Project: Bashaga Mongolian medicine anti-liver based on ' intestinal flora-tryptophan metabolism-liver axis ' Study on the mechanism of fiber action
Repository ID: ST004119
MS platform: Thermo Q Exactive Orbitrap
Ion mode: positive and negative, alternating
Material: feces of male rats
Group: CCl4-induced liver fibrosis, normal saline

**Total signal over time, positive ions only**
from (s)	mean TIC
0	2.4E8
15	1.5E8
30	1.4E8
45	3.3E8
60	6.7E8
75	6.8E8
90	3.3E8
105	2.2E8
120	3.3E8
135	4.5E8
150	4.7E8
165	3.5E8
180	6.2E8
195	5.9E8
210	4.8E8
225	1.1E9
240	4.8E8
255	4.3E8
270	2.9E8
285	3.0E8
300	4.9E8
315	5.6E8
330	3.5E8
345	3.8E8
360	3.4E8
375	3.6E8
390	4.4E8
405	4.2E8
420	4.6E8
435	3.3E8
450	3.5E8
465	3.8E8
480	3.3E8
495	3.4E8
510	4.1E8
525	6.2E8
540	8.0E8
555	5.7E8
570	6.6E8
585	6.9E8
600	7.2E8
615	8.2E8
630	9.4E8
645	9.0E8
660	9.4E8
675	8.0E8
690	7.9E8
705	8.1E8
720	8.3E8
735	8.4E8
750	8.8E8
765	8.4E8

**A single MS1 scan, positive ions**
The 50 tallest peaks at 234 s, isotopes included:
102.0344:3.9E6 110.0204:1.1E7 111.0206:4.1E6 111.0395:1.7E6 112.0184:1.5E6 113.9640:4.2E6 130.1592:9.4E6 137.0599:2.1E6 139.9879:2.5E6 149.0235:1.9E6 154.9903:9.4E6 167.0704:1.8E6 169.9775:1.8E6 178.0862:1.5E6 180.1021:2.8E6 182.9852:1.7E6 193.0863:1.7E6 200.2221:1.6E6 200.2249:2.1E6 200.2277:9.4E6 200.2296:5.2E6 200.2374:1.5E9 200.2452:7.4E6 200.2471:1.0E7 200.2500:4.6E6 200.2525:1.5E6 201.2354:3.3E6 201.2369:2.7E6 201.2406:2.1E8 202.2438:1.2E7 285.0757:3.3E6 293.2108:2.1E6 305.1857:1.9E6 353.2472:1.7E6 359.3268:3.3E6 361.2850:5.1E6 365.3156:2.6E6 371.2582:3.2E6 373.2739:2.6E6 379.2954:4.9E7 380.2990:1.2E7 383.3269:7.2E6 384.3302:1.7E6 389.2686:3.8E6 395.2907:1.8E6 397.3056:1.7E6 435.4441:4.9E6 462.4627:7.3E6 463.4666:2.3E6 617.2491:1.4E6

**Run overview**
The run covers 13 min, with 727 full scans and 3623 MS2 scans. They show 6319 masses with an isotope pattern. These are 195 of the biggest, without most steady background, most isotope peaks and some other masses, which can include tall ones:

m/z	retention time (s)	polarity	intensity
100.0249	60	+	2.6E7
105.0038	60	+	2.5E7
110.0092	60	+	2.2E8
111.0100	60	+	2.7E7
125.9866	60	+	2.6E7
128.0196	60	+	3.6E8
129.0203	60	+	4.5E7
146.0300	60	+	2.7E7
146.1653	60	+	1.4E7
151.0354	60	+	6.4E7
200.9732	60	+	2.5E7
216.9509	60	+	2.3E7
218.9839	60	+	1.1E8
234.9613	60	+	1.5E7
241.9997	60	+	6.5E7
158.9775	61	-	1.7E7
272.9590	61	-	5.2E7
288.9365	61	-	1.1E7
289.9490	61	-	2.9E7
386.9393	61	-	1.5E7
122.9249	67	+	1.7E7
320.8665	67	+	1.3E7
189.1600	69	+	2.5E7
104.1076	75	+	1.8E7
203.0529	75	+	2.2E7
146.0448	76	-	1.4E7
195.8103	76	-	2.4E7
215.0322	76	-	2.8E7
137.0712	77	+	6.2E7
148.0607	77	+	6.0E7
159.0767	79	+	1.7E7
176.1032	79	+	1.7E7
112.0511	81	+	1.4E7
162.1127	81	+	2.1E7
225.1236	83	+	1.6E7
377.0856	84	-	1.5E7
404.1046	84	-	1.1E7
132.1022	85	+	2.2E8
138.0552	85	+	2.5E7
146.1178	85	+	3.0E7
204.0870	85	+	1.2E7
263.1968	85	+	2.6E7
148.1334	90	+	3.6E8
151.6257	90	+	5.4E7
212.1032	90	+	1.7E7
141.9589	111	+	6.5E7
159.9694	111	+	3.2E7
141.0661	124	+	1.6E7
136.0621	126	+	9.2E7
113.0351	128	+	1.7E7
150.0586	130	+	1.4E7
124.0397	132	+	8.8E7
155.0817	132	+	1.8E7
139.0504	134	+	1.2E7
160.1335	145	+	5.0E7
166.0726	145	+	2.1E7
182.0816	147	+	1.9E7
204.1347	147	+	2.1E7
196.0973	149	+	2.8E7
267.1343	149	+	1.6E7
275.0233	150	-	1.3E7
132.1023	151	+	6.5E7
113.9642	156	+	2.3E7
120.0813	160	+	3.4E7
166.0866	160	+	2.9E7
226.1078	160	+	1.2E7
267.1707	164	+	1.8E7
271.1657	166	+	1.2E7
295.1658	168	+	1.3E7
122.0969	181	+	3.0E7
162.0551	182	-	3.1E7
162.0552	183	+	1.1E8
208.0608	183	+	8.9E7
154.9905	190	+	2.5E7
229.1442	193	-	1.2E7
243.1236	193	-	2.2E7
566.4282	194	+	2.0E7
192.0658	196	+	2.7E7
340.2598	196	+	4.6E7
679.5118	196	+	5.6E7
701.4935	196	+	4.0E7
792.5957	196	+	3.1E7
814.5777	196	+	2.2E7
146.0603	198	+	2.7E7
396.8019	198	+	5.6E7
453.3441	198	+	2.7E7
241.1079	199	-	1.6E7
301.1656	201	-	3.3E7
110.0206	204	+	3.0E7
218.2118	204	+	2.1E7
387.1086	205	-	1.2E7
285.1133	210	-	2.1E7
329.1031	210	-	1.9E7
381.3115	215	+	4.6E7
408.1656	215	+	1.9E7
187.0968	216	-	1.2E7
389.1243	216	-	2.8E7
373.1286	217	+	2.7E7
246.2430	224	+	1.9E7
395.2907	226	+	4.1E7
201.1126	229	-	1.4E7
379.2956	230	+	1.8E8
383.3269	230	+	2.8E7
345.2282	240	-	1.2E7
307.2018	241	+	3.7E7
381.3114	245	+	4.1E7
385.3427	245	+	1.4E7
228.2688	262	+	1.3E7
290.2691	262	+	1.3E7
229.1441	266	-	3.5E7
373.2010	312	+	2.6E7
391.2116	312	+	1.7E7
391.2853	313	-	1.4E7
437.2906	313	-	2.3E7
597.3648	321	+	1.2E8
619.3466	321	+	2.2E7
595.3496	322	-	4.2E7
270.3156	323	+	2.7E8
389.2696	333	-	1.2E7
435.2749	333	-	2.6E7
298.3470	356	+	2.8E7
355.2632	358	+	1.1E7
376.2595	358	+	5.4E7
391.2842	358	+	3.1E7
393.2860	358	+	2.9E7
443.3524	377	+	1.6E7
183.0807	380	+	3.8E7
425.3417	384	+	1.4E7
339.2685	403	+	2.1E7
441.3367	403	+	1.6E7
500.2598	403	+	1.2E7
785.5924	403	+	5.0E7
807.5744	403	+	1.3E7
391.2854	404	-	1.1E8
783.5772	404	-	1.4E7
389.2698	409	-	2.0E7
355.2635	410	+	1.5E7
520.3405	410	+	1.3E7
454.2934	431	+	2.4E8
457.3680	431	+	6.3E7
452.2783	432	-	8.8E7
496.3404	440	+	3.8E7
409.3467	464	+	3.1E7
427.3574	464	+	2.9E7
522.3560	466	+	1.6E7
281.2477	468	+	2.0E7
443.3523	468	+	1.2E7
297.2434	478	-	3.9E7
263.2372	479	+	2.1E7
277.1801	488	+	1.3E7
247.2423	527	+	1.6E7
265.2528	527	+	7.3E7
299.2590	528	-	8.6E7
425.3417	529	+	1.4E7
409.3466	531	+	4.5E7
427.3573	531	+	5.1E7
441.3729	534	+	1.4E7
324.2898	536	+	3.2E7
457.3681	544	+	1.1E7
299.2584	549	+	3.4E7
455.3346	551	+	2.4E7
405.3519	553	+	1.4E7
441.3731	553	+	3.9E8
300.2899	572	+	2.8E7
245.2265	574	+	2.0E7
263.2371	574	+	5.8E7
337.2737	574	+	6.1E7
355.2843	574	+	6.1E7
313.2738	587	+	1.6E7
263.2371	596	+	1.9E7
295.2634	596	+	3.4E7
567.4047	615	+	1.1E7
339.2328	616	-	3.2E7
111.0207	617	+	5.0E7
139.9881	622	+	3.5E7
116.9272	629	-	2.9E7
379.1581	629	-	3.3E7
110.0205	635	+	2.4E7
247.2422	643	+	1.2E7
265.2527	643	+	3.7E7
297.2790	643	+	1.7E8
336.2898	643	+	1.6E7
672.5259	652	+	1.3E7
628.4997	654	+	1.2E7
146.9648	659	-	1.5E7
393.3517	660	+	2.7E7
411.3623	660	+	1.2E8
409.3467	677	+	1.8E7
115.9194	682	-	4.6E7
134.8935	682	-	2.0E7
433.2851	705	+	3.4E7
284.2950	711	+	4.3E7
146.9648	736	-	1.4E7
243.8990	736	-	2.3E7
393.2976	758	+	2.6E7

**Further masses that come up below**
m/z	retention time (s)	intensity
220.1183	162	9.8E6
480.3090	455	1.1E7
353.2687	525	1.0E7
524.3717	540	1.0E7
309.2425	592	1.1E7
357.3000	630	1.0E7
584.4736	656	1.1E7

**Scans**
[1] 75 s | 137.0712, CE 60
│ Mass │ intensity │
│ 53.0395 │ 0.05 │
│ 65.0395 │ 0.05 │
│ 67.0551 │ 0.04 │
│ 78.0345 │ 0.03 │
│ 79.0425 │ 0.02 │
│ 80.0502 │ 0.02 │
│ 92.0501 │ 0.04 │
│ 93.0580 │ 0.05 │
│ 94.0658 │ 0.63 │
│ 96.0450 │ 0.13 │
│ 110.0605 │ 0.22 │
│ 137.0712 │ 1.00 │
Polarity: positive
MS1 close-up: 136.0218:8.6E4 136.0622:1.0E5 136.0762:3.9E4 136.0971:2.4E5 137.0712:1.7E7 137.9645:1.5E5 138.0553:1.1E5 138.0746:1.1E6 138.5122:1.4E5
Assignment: Putatively 1-Methylnicotinamide (C7H9N2O, [M]+): C[n+]1cccc(C(N)=O)c1. (Organoheterocyclic compounds > Pyridines and derivatives).
Peak formulas, by exact mass: 53.0395 = C4H5+ (loss of C3H4N2O); 65.0395 = C5H5+ (loss of C2H4N2O); 67.0551 = C5H7+ (loss of C2H2N2O); 78.0345 = C5H4N+ (loss of C2H5NO); 80.0502 = C5H6N+ (loss of C2H3NO); 92.0501 = C6H6N+ (loss of CH3NO); 94.0658 = C6H8N+ (loss of HNCO); 96.0450 = C5H6NO+ (loss of C2H3N); 110.0605 = C6H8NO+ (loss of HCN); 137.0712 = precursor

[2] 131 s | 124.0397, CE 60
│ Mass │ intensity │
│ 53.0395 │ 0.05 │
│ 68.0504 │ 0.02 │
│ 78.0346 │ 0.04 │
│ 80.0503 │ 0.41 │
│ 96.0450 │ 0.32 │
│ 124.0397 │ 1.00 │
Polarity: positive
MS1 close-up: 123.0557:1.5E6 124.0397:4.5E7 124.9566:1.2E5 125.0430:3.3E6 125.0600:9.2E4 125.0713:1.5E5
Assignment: [M+H]+, C6H5NO2, c1ncccc1C(=O)O, nicotinic acid [level 2] The isomer Isonicotinic acid (O=C(O)c1ccncc1) fits about as well. Class: Organoheterocyclic compounds > Pyridines and derivatives.
Peak formulas, by exact mass: 53.0395 = C4H5+ (loss of C2HNO2); 68.0504 = C4H6N+ (loss of C2O2); 78.0346 = C5H4N+ (loss of CH2O2); 80.0503 = C5H6N+ (loss of CO2); 96.0450 = C5H6NO+ (loss of CO); 124.0397 = precursor

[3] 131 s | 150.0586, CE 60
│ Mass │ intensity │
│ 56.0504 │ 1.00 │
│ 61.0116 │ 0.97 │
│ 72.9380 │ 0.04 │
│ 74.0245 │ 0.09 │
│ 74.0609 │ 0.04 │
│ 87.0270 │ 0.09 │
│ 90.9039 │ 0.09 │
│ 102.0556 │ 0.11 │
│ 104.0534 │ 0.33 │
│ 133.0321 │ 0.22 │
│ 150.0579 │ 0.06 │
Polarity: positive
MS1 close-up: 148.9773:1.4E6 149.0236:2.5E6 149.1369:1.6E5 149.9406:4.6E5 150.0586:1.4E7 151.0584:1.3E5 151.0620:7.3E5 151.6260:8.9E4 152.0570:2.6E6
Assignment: [M+H]+ of C5H11NO2S: Methionine, CSCCC(N)C(=O)O. Likely class: Carboxylic acids and derivatives.
Peak formulas, by exact mass: 56.0504 = C3H6N+ (loss of C2H6O2S); 61.0116 = C2H5S+ (loss of C3H7NO2); 74.0245 = C2H4NO2+ (loss of C3H8S); 74.0609 = C3H8NO+ (loss of C2H4OS); 87.0270 = C4H7S+ (loss of CH5NO2); 102.0556 = C4H8NO2+ (loss of CH4S); 104.0534 = C4H10NS+ (loss of CH2O2); 133.0321 = C5H9O2S+ (loss of NH3); 150.0579 = precursor
Candidates for C5H11NO2S [M+H]+, with the chance of each: Methionine, CSCCC(N)C(=O)O 92%; other 8%

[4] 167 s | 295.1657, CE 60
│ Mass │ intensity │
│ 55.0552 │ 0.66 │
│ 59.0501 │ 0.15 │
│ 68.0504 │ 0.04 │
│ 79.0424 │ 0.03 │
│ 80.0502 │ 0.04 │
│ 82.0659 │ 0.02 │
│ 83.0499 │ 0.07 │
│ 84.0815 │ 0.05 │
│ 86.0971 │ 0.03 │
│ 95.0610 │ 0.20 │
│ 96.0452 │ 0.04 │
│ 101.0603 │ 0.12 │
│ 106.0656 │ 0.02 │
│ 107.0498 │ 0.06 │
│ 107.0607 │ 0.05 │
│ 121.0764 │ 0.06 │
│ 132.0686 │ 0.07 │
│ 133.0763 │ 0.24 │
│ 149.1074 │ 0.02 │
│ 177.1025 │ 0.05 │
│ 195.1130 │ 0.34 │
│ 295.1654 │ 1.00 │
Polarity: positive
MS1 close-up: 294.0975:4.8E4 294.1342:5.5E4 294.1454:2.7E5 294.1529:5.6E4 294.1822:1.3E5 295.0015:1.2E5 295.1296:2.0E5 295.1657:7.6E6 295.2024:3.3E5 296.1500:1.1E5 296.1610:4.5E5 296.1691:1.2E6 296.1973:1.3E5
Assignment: Tentatively H-Tyr-Leu-OH, CC(C)CC(NC(=O)C(N)Cc1ccc(O)cc1)C(=O)O or a related isomer (C15H22N2O4, [M+H]+). This spectrum alone may not be enough to confirm it.
Peak formulas, by exact mass: 55.0552 = C4H7+; 59.0501 = C3H7O+; 68.0504 = C4H6N+; 80.0502 = C5H6N+; 83.0499 = C5H7O+; 84.0815 = C5H10N+; 86.0971 = C5H12N+; 95.0610 = C5H7N2+; 96.0452 = C5H6NO+ (loss of C10H17NO3); 101.0603 = C5H9O2+ (loss of C10H14N2O2); 107.0498 = C7H7O+ (loss of C8H16N2O3); 107.0607 = C6H7N2+ (loss of C9H16O4); 121.0764 = C7H9N2+ (loss of C8H14O4); 132.0686 = C8H8N2+•; 133.0763 = C8H9N2+ (loss of C7H14O4); 177.1025 = C10H13N2O+ (loss of C5H10O3); 195.1130 = C10H15N2O2+ (loss of C5H8O2); 295.1654 = precursor

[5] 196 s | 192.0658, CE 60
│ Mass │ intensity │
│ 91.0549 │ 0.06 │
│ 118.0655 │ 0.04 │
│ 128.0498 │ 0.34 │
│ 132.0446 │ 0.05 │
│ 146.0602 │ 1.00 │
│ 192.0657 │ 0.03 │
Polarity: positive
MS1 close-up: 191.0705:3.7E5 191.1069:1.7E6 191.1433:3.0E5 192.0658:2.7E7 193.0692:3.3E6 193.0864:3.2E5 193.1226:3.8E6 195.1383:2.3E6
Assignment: [M+H]+, C10H9NO3, O=C(O)CC1C(=O)Nc2ccccc21, (2-oxo-2,3-dihydro-1H-indol-3-yl)acetic acid [level 2] The spectrum does not separate it from 2-oxo-1,2,3,4-tetrahydroquinoline-4-carboxylic acid (O=C1CC(C(=O)O)c2ccccc2N1). Compound class: Organoheterocyclic compounds / Indoles and derivatives.
Peak formulas, by exact mass: 91.0549 = C7H7+ (loss of C3H3NO3); 118.0655 = C8H8N+ (loss of C2H2O3); 128.0498 = C9H6N+ (loss of CH2O2 + H2O); 132.0446 = C8H6NO+ (loss of C2H4O2); 146.0602 = C9H8NO+ (loss of CH2O2); 192.0657 = precursor

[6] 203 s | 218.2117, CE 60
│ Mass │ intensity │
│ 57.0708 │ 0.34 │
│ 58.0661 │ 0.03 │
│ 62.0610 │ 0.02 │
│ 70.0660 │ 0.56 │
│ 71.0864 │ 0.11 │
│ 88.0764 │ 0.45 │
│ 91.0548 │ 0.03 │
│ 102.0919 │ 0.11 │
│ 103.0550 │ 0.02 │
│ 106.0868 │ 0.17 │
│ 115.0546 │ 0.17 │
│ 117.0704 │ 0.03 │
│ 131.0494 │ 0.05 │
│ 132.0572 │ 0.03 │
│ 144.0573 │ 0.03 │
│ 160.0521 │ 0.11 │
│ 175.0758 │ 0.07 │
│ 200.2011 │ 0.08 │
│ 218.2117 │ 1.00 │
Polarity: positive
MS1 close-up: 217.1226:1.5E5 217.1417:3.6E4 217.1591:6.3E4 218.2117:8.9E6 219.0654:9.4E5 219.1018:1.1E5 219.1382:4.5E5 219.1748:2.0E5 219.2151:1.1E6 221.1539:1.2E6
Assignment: Tentatively 2-[2-hydroxyethyl(octyl)amino]ethanol, CCCCCCCCN(CCO)CCO (C12H27NO2, [M+H]+). Likely class: Organonitrogen compounds.
Peak formulas, by exact mass: 57.0708 = C4H9+ (loss of C8H19NO2); 58.0661 = C3H8N+ (loss of C9H20O2); 62.0610 = C2H8NO+ (loss of C10H20O); 70.0660 = C4H8N+; 71.0864 = C5H11+ (loss of C7H17NO2); 88.0764 = C4H10NO+ (loss of C8H18O); 102.0919 = C5H12NO+ (loss of C7H16O); 106.0868 = C4H12NO2+ (loss of C8H16); 200.2011 = C12H26NO+ (loss of H2O); 218.2117 = precursor
Candidates, with the chance of each: 2-[2-hydroxyethyl(octyl)amino]ethanol, CCCCCCCCN(CCO)CCO as [M+H]+ 57%; Dodecanoic acid, CCCCCCCCCCCC(=O)O as [M+NH4]+ 7%; other 36%

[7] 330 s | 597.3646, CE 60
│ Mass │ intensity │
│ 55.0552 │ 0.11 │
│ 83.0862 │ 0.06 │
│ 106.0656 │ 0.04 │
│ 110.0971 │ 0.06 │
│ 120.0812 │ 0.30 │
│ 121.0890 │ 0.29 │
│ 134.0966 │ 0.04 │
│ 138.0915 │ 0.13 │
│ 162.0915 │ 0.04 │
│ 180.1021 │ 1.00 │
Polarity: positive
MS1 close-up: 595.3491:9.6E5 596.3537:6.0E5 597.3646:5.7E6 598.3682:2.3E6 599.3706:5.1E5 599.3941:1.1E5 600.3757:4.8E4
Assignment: [M+H]+ of C33H48N4O6, probably Stercobilinogen, CCC1C(=O)NC(Cc2[nH]c(Cc3[nH]c(CC4NC(=O)C(C)C4CC)c(C)c3CCC(=O)O)c(CCC(=O)O)c2C)C1C. Another ion of the same compound would help confirm this.
Peak formulas, by exact mass: 55.0552 = C4H7+; 83.0862 = C6H11+; 106.0656 = C7H8N+; 110.0971 = C7H12N+; 120.0812 = C8H10N+; 121.0890 = C8H11N+•; 134.0966 = C9H12N+; 138.0915 = C8H12NO+; 180.1021 = C10H14NO2+

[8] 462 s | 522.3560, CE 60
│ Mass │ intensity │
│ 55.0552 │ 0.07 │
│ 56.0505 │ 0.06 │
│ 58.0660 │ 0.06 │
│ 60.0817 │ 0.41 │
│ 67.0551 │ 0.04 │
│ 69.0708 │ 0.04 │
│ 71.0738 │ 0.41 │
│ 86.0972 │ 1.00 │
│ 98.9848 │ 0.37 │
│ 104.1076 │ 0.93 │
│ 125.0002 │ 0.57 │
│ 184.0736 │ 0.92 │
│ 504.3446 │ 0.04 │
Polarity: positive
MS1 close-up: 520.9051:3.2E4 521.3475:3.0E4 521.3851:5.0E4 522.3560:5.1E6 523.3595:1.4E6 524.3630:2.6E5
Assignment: lysophosphatidylcholine; LPC 18:1; C26H52NO7P; [M+H]+.
Peak formulas, by exact mass: 55.0552 = C4H7+; 56.0505 = C3H6N+; 58.0660 = C3H8N+; 60.0817 = C3H10N+; 69.0708 = C5H9+; 86.0972 = C5H12N+; 98.9848 = H4O4P+; 104.1076 = C5H14NO+; 125.0002 = C2H6O4P+; 184.0736 = C5H15NO4P+

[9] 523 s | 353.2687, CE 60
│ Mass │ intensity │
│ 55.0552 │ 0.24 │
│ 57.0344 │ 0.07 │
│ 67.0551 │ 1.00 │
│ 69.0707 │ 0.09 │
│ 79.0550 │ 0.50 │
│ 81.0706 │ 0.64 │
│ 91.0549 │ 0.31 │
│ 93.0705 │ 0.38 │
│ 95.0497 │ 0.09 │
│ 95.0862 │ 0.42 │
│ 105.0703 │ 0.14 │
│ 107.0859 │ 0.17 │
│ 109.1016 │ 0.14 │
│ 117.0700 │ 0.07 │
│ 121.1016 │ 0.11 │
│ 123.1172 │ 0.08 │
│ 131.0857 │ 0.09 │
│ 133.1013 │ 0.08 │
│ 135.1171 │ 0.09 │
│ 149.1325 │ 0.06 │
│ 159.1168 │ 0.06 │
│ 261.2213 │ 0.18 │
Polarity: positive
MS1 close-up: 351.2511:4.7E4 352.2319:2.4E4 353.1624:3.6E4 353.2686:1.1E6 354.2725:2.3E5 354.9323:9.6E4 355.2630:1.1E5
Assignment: Tentatively the lipid MG 18:3 (C21H36O4, [M+H]+).
Peak formulas, by exact mass: 55.0552 = C4H7+; 57.0344 = C3H5O+; 67.0551 = C5H7+; 69.0707 = C5H9+; 79.0550 = C6H7+; 81.0706 = C6H9+; 91.0549 = C7H7+; 93.0705 = C7H9+; 95.0497 = C6H7O+; 95.0862 = C7H11+; 105.0703 = C8H9+; 107.0859 = C8H11+; 109.1016 = C8H13+; 117.0700 = C9H9+; 121.1016 = C9H13+; 123.1172 = C9H15+; 131.0857 = C10H11+; 133.1013 = C10H13+; 135.1171 = C10H15+; 149.1325 = C11H17+; 159.1168 = C12H15+

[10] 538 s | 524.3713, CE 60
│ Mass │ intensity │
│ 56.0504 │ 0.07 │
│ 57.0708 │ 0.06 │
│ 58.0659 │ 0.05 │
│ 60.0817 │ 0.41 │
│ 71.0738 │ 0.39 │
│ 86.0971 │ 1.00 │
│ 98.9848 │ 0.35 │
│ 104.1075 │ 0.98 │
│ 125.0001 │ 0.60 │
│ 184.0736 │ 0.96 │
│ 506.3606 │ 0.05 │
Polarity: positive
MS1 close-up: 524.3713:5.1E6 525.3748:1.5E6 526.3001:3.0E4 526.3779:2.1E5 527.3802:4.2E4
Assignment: Lipid: LPC 18:0 (C26H54NO7P, [M+H]+).
Peak formulas, by exact mass: 56.0504 = C3H6N+; 57.0708 = C4H9+; 58.0659 = C3H8N+; 60.0817 = C3H10N+; 86.0971 = C5H12N+; 98.9848 = H4O4P+; 104.1075 = C5H14NO+; 125.0001 = C2H6O4P+; 184.0736 = C5H15NO4P+

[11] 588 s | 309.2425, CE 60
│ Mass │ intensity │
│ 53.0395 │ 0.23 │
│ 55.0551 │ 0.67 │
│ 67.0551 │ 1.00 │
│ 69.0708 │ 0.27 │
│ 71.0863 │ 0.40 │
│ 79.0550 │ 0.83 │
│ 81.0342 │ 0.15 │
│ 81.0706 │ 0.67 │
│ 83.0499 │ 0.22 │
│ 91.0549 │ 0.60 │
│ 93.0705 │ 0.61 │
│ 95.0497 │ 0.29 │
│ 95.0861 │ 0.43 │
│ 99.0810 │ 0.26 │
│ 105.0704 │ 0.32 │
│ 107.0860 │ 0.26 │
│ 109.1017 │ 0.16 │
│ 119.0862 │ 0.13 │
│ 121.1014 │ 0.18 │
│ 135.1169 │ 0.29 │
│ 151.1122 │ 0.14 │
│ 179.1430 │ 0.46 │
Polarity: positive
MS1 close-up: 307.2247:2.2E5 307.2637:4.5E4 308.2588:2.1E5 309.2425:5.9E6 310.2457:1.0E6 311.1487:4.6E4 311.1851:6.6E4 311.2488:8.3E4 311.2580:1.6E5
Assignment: Tentatively the lipid FA 18:3;O methyl ester (C19H32O3, [M+H]+).
Peak formulas, by exact mass: 53.0395 = C4H5+; 55.0551 = C4H7+; 67.0551 = C5H7+; 69.0708 = C5H9+; 71.0863 = C5H11+; 79.0550 = C6H7+; 81.0342 = C5H5O+; 81.0706 = C6H9+; 83.0499 = C5H7O+; 91.0549 = C7H7+; 93.0705 = C7H9+; 95.0497 = C6H7O+; 95.0861 = C7H11+; 99.0810 = C6H11O+; 105.0704 = C8H9+; 107.0860 = C8H11+; 109.1017 = C8H13+; 119.0862 = C9H11+ (loss of C10H22O3); 121.1014 = C9H13+ (loss of C10H20O3); 135.1169 = C10H15+ (loss of C9H18O3); 151.1122 = C10H15O+ (loss of C9H18O2)

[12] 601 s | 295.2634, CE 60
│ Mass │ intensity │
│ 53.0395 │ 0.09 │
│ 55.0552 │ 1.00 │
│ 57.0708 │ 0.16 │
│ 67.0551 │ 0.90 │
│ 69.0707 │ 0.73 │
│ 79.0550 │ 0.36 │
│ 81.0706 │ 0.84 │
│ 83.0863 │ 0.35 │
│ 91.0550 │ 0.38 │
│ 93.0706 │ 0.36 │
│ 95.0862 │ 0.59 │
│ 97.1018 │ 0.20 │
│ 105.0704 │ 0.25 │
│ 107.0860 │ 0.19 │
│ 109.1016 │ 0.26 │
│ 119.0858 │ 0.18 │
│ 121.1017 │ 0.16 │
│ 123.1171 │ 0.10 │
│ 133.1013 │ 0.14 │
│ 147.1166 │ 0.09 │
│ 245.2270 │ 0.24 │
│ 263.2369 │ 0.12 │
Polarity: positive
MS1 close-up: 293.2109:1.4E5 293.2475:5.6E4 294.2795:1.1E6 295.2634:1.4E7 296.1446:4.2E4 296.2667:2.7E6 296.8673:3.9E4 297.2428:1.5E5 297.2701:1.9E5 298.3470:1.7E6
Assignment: Tentatively the lipid FA 18:1;O methyl ester (C19H36O3, [M+H-H2O]+).
Peak formulas, by exact mass: 53.0395 = C4H5+; 55.0552 = C4H7+; 57.0708 = C4H9+; 67.0551 = C5H7+; 69.0707 = C5H9+; 79.0550 = C6H7+; 81.0706 = C6H9+; 83.0863 = C6H11+; 91.0550 = C7H7+; 93.0706 = C7H9+; 95.0862 = C7H11+; 97.1018 = C7H13+ (loss of C12H22O2); 105.0704 = C8H9+; 107.0860 = C8H11+ (loss of C11H24O2); 109.1016 = C8H13+ (loss of C11H22O2); 119.0858 = C9H11+; 121.1017 = C9H13+ (loss of C10H22O2); 123.1171 = C9H15+ (loss of C10H20O2); 133.1013 = C10H13+; 245.2270 = C18H29+

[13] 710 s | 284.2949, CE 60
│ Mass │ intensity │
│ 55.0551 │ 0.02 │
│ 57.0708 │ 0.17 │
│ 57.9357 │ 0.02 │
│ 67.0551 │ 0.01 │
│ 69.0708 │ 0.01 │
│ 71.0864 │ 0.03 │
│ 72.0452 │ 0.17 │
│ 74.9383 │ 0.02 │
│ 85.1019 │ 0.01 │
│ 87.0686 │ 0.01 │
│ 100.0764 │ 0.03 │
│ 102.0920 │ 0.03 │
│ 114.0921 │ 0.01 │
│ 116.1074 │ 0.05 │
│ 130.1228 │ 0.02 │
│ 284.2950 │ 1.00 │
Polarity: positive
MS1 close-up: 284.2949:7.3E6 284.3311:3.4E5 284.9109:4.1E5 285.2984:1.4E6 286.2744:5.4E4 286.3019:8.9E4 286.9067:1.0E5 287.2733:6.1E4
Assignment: Tentatively N,N-dimethylhexadecanamide, CCCCCCCCCCCCCCCC(=O)N(C)C or a related isomer (C18H37NO, [M+H]+). Likely class: Fatty Acyls.
Peak formulas, by exact mass: 55.0551 = C4H7+; 57.0708 = C4H9+; 67.0551 = C5H7+; 71.0864 = C5H11+; 72.0452 = C3H6NO+; 85.1019 = C6H13+ (loss of C12H25NO); 100.0764 = C5H10NO+ (loss of C13H28); 102.0920 = C5H12NO+ (loss of C13H26); 116.1074 = C6H14NO+ (loss of C12H24); 130.1228 = C7H16NO+ (loss of C11H22); 284.2950 = precursor

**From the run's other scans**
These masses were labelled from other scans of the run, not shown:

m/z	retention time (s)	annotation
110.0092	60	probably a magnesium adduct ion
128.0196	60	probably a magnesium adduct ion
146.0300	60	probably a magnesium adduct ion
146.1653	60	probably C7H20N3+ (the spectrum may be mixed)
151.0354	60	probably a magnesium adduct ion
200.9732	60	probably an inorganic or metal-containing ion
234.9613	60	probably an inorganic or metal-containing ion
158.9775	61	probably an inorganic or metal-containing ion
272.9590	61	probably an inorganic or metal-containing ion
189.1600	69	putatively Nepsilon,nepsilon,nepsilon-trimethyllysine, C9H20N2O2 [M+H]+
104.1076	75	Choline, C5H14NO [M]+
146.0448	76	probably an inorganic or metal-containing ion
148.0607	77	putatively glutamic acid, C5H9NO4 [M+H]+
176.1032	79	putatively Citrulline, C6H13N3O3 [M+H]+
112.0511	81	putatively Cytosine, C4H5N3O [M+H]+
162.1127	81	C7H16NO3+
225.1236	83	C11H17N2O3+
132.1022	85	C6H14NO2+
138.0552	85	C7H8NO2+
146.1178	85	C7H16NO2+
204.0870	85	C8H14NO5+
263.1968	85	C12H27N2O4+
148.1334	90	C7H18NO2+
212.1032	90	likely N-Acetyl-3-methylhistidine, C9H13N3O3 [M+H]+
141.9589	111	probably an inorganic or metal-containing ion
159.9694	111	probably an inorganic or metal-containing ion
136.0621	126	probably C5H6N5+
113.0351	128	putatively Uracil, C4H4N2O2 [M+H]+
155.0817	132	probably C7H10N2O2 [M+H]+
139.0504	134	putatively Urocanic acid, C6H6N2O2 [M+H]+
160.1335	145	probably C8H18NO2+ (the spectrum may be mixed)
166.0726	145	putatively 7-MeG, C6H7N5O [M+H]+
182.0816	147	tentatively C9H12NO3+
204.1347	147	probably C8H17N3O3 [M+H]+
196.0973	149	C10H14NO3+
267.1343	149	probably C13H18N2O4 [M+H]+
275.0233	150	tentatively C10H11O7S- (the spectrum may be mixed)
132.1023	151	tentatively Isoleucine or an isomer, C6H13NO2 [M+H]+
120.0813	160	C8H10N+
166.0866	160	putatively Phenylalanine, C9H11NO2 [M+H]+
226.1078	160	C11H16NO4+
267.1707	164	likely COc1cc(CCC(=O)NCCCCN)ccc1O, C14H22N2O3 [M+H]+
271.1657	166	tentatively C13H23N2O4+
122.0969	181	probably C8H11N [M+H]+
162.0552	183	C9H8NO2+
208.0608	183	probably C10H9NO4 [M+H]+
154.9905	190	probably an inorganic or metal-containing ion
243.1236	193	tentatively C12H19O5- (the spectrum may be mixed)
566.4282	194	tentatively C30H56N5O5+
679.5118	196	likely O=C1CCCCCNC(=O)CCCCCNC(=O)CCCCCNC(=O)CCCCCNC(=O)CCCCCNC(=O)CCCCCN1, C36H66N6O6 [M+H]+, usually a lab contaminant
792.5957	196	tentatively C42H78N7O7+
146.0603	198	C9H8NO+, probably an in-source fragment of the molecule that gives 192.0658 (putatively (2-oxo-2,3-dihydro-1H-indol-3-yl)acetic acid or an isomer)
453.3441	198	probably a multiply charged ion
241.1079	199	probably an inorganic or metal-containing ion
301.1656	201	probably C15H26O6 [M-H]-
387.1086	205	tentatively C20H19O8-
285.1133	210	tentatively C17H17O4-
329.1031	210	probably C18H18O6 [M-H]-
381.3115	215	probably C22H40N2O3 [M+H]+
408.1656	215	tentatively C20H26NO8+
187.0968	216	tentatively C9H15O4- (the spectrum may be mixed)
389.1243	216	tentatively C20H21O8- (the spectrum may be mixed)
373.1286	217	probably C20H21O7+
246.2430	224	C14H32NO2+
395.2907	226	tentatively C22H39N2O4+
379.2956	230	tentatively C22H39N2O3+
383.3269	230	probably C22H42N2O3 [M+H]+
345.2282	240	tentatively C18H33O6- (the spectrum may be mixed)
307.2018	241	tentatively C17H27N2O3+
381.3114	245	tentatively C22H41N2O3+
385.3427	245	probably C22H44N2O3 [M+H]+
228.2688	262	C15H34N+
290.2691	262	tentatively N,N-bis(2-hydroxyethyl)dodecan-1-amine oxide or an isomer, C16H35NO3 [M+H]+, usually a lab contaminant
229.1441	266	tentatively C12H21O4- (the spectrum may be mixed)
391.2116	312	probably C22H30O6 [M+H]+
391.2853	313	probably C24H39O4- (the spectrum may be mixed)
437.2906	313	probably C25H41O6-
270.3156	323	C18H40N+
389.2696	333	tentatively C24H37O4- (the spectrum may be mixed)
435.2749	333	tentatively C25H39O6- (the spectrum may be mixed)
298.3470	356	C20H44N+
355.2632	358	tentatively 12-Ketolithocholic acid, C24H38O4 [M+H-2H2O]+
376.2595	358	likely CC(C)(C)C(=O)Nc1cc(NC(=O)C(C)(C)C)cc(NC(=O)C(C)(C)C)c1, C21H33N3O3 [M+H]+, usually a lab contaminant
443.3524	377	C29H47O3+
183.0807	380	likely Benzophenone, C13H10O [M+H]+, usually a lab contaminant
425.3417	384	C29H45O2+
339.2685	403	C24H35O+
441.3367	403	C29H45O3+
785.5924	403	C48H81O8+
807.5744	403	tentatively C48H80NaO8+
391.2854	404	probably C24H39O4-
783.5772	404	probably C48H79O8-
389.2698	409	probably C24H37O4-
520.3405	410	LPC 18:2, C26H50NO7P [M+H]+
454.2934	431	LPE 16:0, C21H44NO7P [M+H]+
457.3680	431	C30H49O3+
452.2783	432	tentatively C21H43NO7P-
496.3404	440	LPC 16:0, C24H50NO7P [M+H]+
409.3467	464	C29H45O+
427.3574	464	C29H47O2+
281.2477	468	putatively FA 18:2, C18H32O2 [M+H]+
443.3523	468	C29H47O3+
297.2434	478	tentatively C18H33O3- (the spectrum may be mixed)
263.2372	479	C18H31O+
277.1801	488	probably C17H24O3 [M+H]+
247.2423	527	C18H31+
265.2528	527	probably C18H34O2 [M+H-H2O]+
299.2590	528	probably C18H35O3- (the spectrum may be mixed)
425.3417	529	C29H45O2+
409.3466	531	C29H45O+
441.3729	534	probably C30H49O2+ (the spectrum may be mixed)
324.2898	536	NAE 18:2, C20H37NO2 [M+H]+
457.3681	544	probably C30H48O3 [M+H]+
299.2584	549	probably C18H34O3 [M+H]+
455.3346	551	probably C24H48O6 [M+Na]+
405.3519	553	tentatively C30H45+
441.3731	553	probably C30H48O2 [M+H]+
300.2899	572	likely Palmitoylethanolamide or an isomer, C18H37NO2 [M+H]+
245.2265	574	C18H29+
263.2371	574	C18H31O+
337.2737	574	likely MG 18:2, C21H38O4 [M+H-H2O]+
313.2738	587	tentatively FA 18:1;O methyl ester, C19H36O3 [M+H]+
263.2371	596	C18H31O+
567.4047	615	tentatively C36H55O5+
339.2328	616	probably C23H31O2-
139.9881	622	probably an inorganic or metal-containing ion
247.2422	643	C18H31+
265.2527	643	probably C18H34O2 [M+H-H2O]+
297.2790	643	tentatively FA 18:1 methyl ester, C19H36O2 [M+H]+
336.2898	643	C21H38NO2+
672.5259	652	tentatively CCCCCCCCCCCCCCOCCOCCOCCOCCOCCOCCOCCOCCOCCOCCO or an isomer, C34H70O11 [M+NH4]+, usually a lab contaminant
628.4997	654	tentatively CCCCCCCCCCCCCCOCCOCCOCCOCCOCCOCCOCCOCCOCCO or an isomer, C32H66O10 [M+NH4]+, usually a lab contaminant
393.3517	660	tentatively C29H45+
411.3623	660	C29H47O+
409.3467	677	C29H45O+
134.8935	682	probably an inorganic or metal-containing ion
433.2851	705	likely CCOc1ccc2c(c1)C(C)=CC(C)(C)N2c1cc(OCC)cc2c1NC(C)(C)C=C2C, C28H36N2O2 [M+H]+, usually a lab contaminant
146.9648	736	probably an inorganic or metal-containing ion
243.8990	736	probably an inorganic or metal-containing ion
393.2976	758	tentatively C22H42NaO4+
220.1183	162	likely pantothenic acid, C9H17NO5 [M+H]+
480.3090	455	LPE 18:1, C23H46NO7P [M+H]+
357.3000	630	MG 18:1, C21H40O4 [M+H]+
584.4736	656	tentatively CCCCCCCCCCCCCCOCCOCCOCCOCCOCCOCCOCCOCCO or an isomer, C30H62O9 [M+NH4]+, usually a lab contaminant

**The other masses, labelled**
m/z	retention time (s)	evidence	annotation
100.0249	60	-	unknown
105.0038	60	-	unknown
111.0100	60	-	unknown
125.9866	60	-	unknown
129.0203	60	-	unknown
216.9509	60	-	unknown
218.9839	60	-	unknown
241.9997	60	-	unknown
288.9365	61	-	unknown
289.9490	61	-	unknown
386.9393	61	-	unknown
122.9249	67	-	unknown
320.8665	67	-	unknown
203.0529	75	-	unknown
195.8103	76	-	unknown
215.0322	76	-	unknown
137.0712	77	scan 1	putatively 1-Methylnicotinamide, C7H9N2O [M]+
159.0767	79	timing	probably [M+H-NH3]+ of the molecule that gives 176.1032 (putatively Citrulline)
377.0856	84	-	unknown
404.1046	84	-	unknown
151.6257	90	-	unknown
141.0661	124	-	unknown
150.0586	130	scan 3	Methionine, C5H11NO2S [M+H]+
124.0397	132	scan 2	putatively nicotinic acid or an isomer, C6H5NO2 [M+H]+
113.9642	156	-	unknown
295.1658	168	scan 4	tentatively H-Tyr-Leu-OH or an isomer, C15H22N2O4 [M+H]+
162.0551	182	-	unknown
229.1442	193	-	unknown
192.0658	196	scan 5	putatively (2-oxo-2,3-dihydro-1H-indol-3-yl)acetic acid or an isomer, C10H9NO3 [M+H]+
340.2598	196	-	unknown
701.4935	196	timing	probably [M+Na]+ of the molecule that gives 679.5118 (C36H66N6O6), usually a lab contaminant
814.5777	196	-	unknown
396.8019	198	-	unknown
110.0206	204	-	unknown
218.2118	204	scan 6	tentatively 2-[2-hydroxyethyl(octyl)amino]ethanol, C12H27NO2 [M+H]+, usually a lab contaminant
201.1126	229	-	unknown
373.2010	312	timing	probably [M+H-H2O]+ of the molecule that gives 391.2116 (C22H30O6)
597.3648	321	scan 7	likely Stercobilinogen, C33H48N4O6 [M+H]+
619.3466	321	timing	probably [M+Na]+ of the molecule that gives 597.3648 (likely Stercobilinogen)
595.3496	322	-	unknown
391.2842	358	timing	probably [M+H]+ of the molecule that gives 355.2632 (tentatively 12-Ketolithocholic acid)
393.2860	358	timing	probably [M+NH4]+ of the molecule that gives 376.2595 (C21H33N3O3), usually a lab contaminant
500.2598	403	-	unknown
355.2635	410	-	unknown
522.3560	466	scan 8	LPC 18:1, C26H52NO7P [M+H]+
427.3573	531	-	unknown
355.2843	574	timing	probably [M+H]+ of the molecule that gives 337.2737 (likely MG 18:2)
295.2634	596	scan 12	tentatively FA 18:1;O methyl ester, C19H36O3 [M+H-H2O]+
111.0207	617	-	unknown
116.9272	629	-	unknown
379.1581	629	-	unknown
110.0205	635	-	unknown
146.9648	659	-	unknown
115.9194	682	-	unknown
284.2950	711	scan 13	tentatively N,N-dimethylhexadecanamide or an isomer, C18H37NO [M+H]+, usually a lab contaminant
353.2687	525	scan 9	tentatively MG 18:3, C21H36O4 [M+H]+
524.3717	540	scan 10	LPC 18:0, C26H54NO7P [M+H]+
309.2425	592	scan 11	tentatively FA 18:3;O methyl ester, C19H32O3 [M+H]+

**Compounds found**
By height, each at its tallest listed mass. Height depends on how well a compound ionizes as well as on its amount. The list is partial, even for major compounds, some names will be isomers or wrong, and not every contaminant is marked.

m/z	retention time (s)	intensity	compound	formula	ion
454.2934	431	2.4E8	LPE 16:0	C21H44NO7P	[M+H]+
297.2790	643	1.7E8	tentatively FA 18:1 methyl ester	C19H36O2	[M+H]+
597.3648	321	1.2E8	likely Stercobilinogen	C33H48N4O6	[M+H]+
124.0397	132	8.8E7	putatively nicotinic acid or an isomer	C6H5NO2	[M+H]+
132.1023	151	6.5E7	tentatively Isoleucine or an isomer	C6H13NO2	[M+H]+
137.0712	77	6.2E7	putatively 1-Methylnicotinamide	C7H9N2O	[M]+
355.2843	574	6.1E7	likely MG 18:2	C21H38O4	probably [M+H]+
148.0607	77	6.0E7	putatively glutamic acid	C5H9NO4	[M+H]+
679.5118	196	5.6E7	likely O=C1CCCCCNC(=O)CCCCCNC(=O)CCCCCNC(=O)CCCCCNC(=O)CCCCCNC(=O)CCCCCN1, usually a lab contaminant	C36H66N6O6	[M+H]+
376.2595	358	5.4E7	likely CC(C)(C)C(=O)Nc1cc(NC(=O)C(C)(C)C)cc(NC(=O)C(C)(C)C)c1, usually a lab contaminant	C21H33N3O3	[M+H]+
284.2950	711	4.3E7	tentatively N,N-dimethylhexadecanamide or an isomer, usually a lab contaminant	C18H37NO	[M+H]+
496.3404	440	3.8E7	LPC 16:0	C24H50NO7P	[M+H]+
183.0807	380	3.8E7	likely Benzophenone, usually a lab contaminant	C13H10O	[M+H]+
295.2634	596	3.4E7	tentatively FA 18:1;O methyl ester	C19H36O3	[M+H-H2O]+
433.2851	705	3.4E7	likely CCOc1ccc2c(c1)C(C)=CC(C)(C)N2c1cc(OCC)cc2c1NC(C)(C)C=C2C, usually a lab contaminant	C28H36N2O2	[M+H]+
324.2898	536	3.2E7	NAE 18:2	C20H37NO2	[M+H]+
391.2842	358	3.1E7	tentatively 12-Ketolithocholic acid	C24H38O4	probably [M+H]+
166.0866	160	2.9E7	putatively Phenylalanine	C9H11NO2	[M+H]+
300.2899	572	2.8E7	likely Palmitoylethanolamide or an isomer	C18H37NO2	[M+H]+
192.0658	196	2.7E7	putatively (2-oxo-2,3-dihydro-1H-indol-3-yl)acetic acid or an isomer	C10H9NO3	[M+H]+
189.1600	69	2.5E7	putatively Nepsilon,nepsilon,nepsilon-trimethyllysine	C9H20N2O2	[M+H]+
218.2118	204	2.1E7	tentatively 2-[2-hydroxyethyl(octyl)amino]ethanol, usually a lab contaminant	C12H27NO2	[M+H]+
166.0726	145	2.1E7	putatively 7-MeG	C6H7N5O	[M+H]+
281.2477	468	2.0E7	putatively FA 18:2	C18H32O2	[M+H]+
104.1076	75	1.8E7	Choline	C5H14NO	[M]+
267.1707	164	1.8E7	likely COc1cc(CCC(=O)NCCCCN)ccc1O	C14H22N2O3	[M+H]+
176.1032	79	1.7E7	putatively Citrulline	C6H13N3O3	[M+H]+
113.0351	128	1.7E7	putatively Uracil	C4H4N2O2	[M+H]+
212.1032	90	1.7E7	likely N-Acetyl-3-methylhistidine	C9H13N3O3	[M+H]+
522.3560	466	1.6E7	LPC 18:1	C26H52NO7P	[M+H]+
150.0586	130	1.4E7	Methionine	C5H11NO2S	[M+H]+
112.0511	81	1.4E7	putatively Cytosine	C4H5N3O	[M+H]+
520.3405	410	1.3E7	LPC 18:2	C26H50NO7P	[M+H]+
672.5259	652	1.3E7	tentatively CCCCCCCCCCCCCCOCCOCCOCCOCCOCCOCCOCCOCCOCCOCCO or an isomer, usually a lab contaminant	C34H70O11	[M+NH4]+
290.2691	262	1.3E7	tentatively N,N-bis(2-hydroxyethyl)dodecan-1-amine oxide or an isomer, usually a lab contaminant	C16H35NO3	[M+H]+
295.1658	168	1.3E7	tentatively H-Tyr-Leu-OH or an isomer	C15H22N2O4	[M+H]+
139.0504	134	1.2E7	putatively Urocanic acid	C6H6N2O2	[M+H]+
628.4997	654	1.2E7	tentatively CCCCCCCCCCCCCCOCCOCCOCCOCCOCCOCCOCCOCCOCCO or an isomer, usually a lab contaminant	C32H66O10	[M+NH4]+
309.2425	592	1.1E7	tentatively FA 18:3;O methyl ester	C19H32O3	[M+H]+
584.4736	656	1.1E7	tentatively CCCCCCCCCCCCCCOCCOCCOCCOCCOCCOCCOCCOCCO or an isomer, usually a lab contaminant	C30H62O9	[M+NH4]+
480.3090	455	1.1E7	LPE 18:1	C23H46NO7P	[M+H]+
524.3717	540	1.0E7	LPC 18:0	C26H54NO7P	[M+H]+
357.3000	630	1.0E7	MG 18:1	C21H40O4	[M+H]+
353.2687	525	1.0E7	tentatively MG 18:3	C21H36O4	[M+H]+
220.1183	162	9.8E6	likely pantothenic acid	C9H17NO5	[M+H]+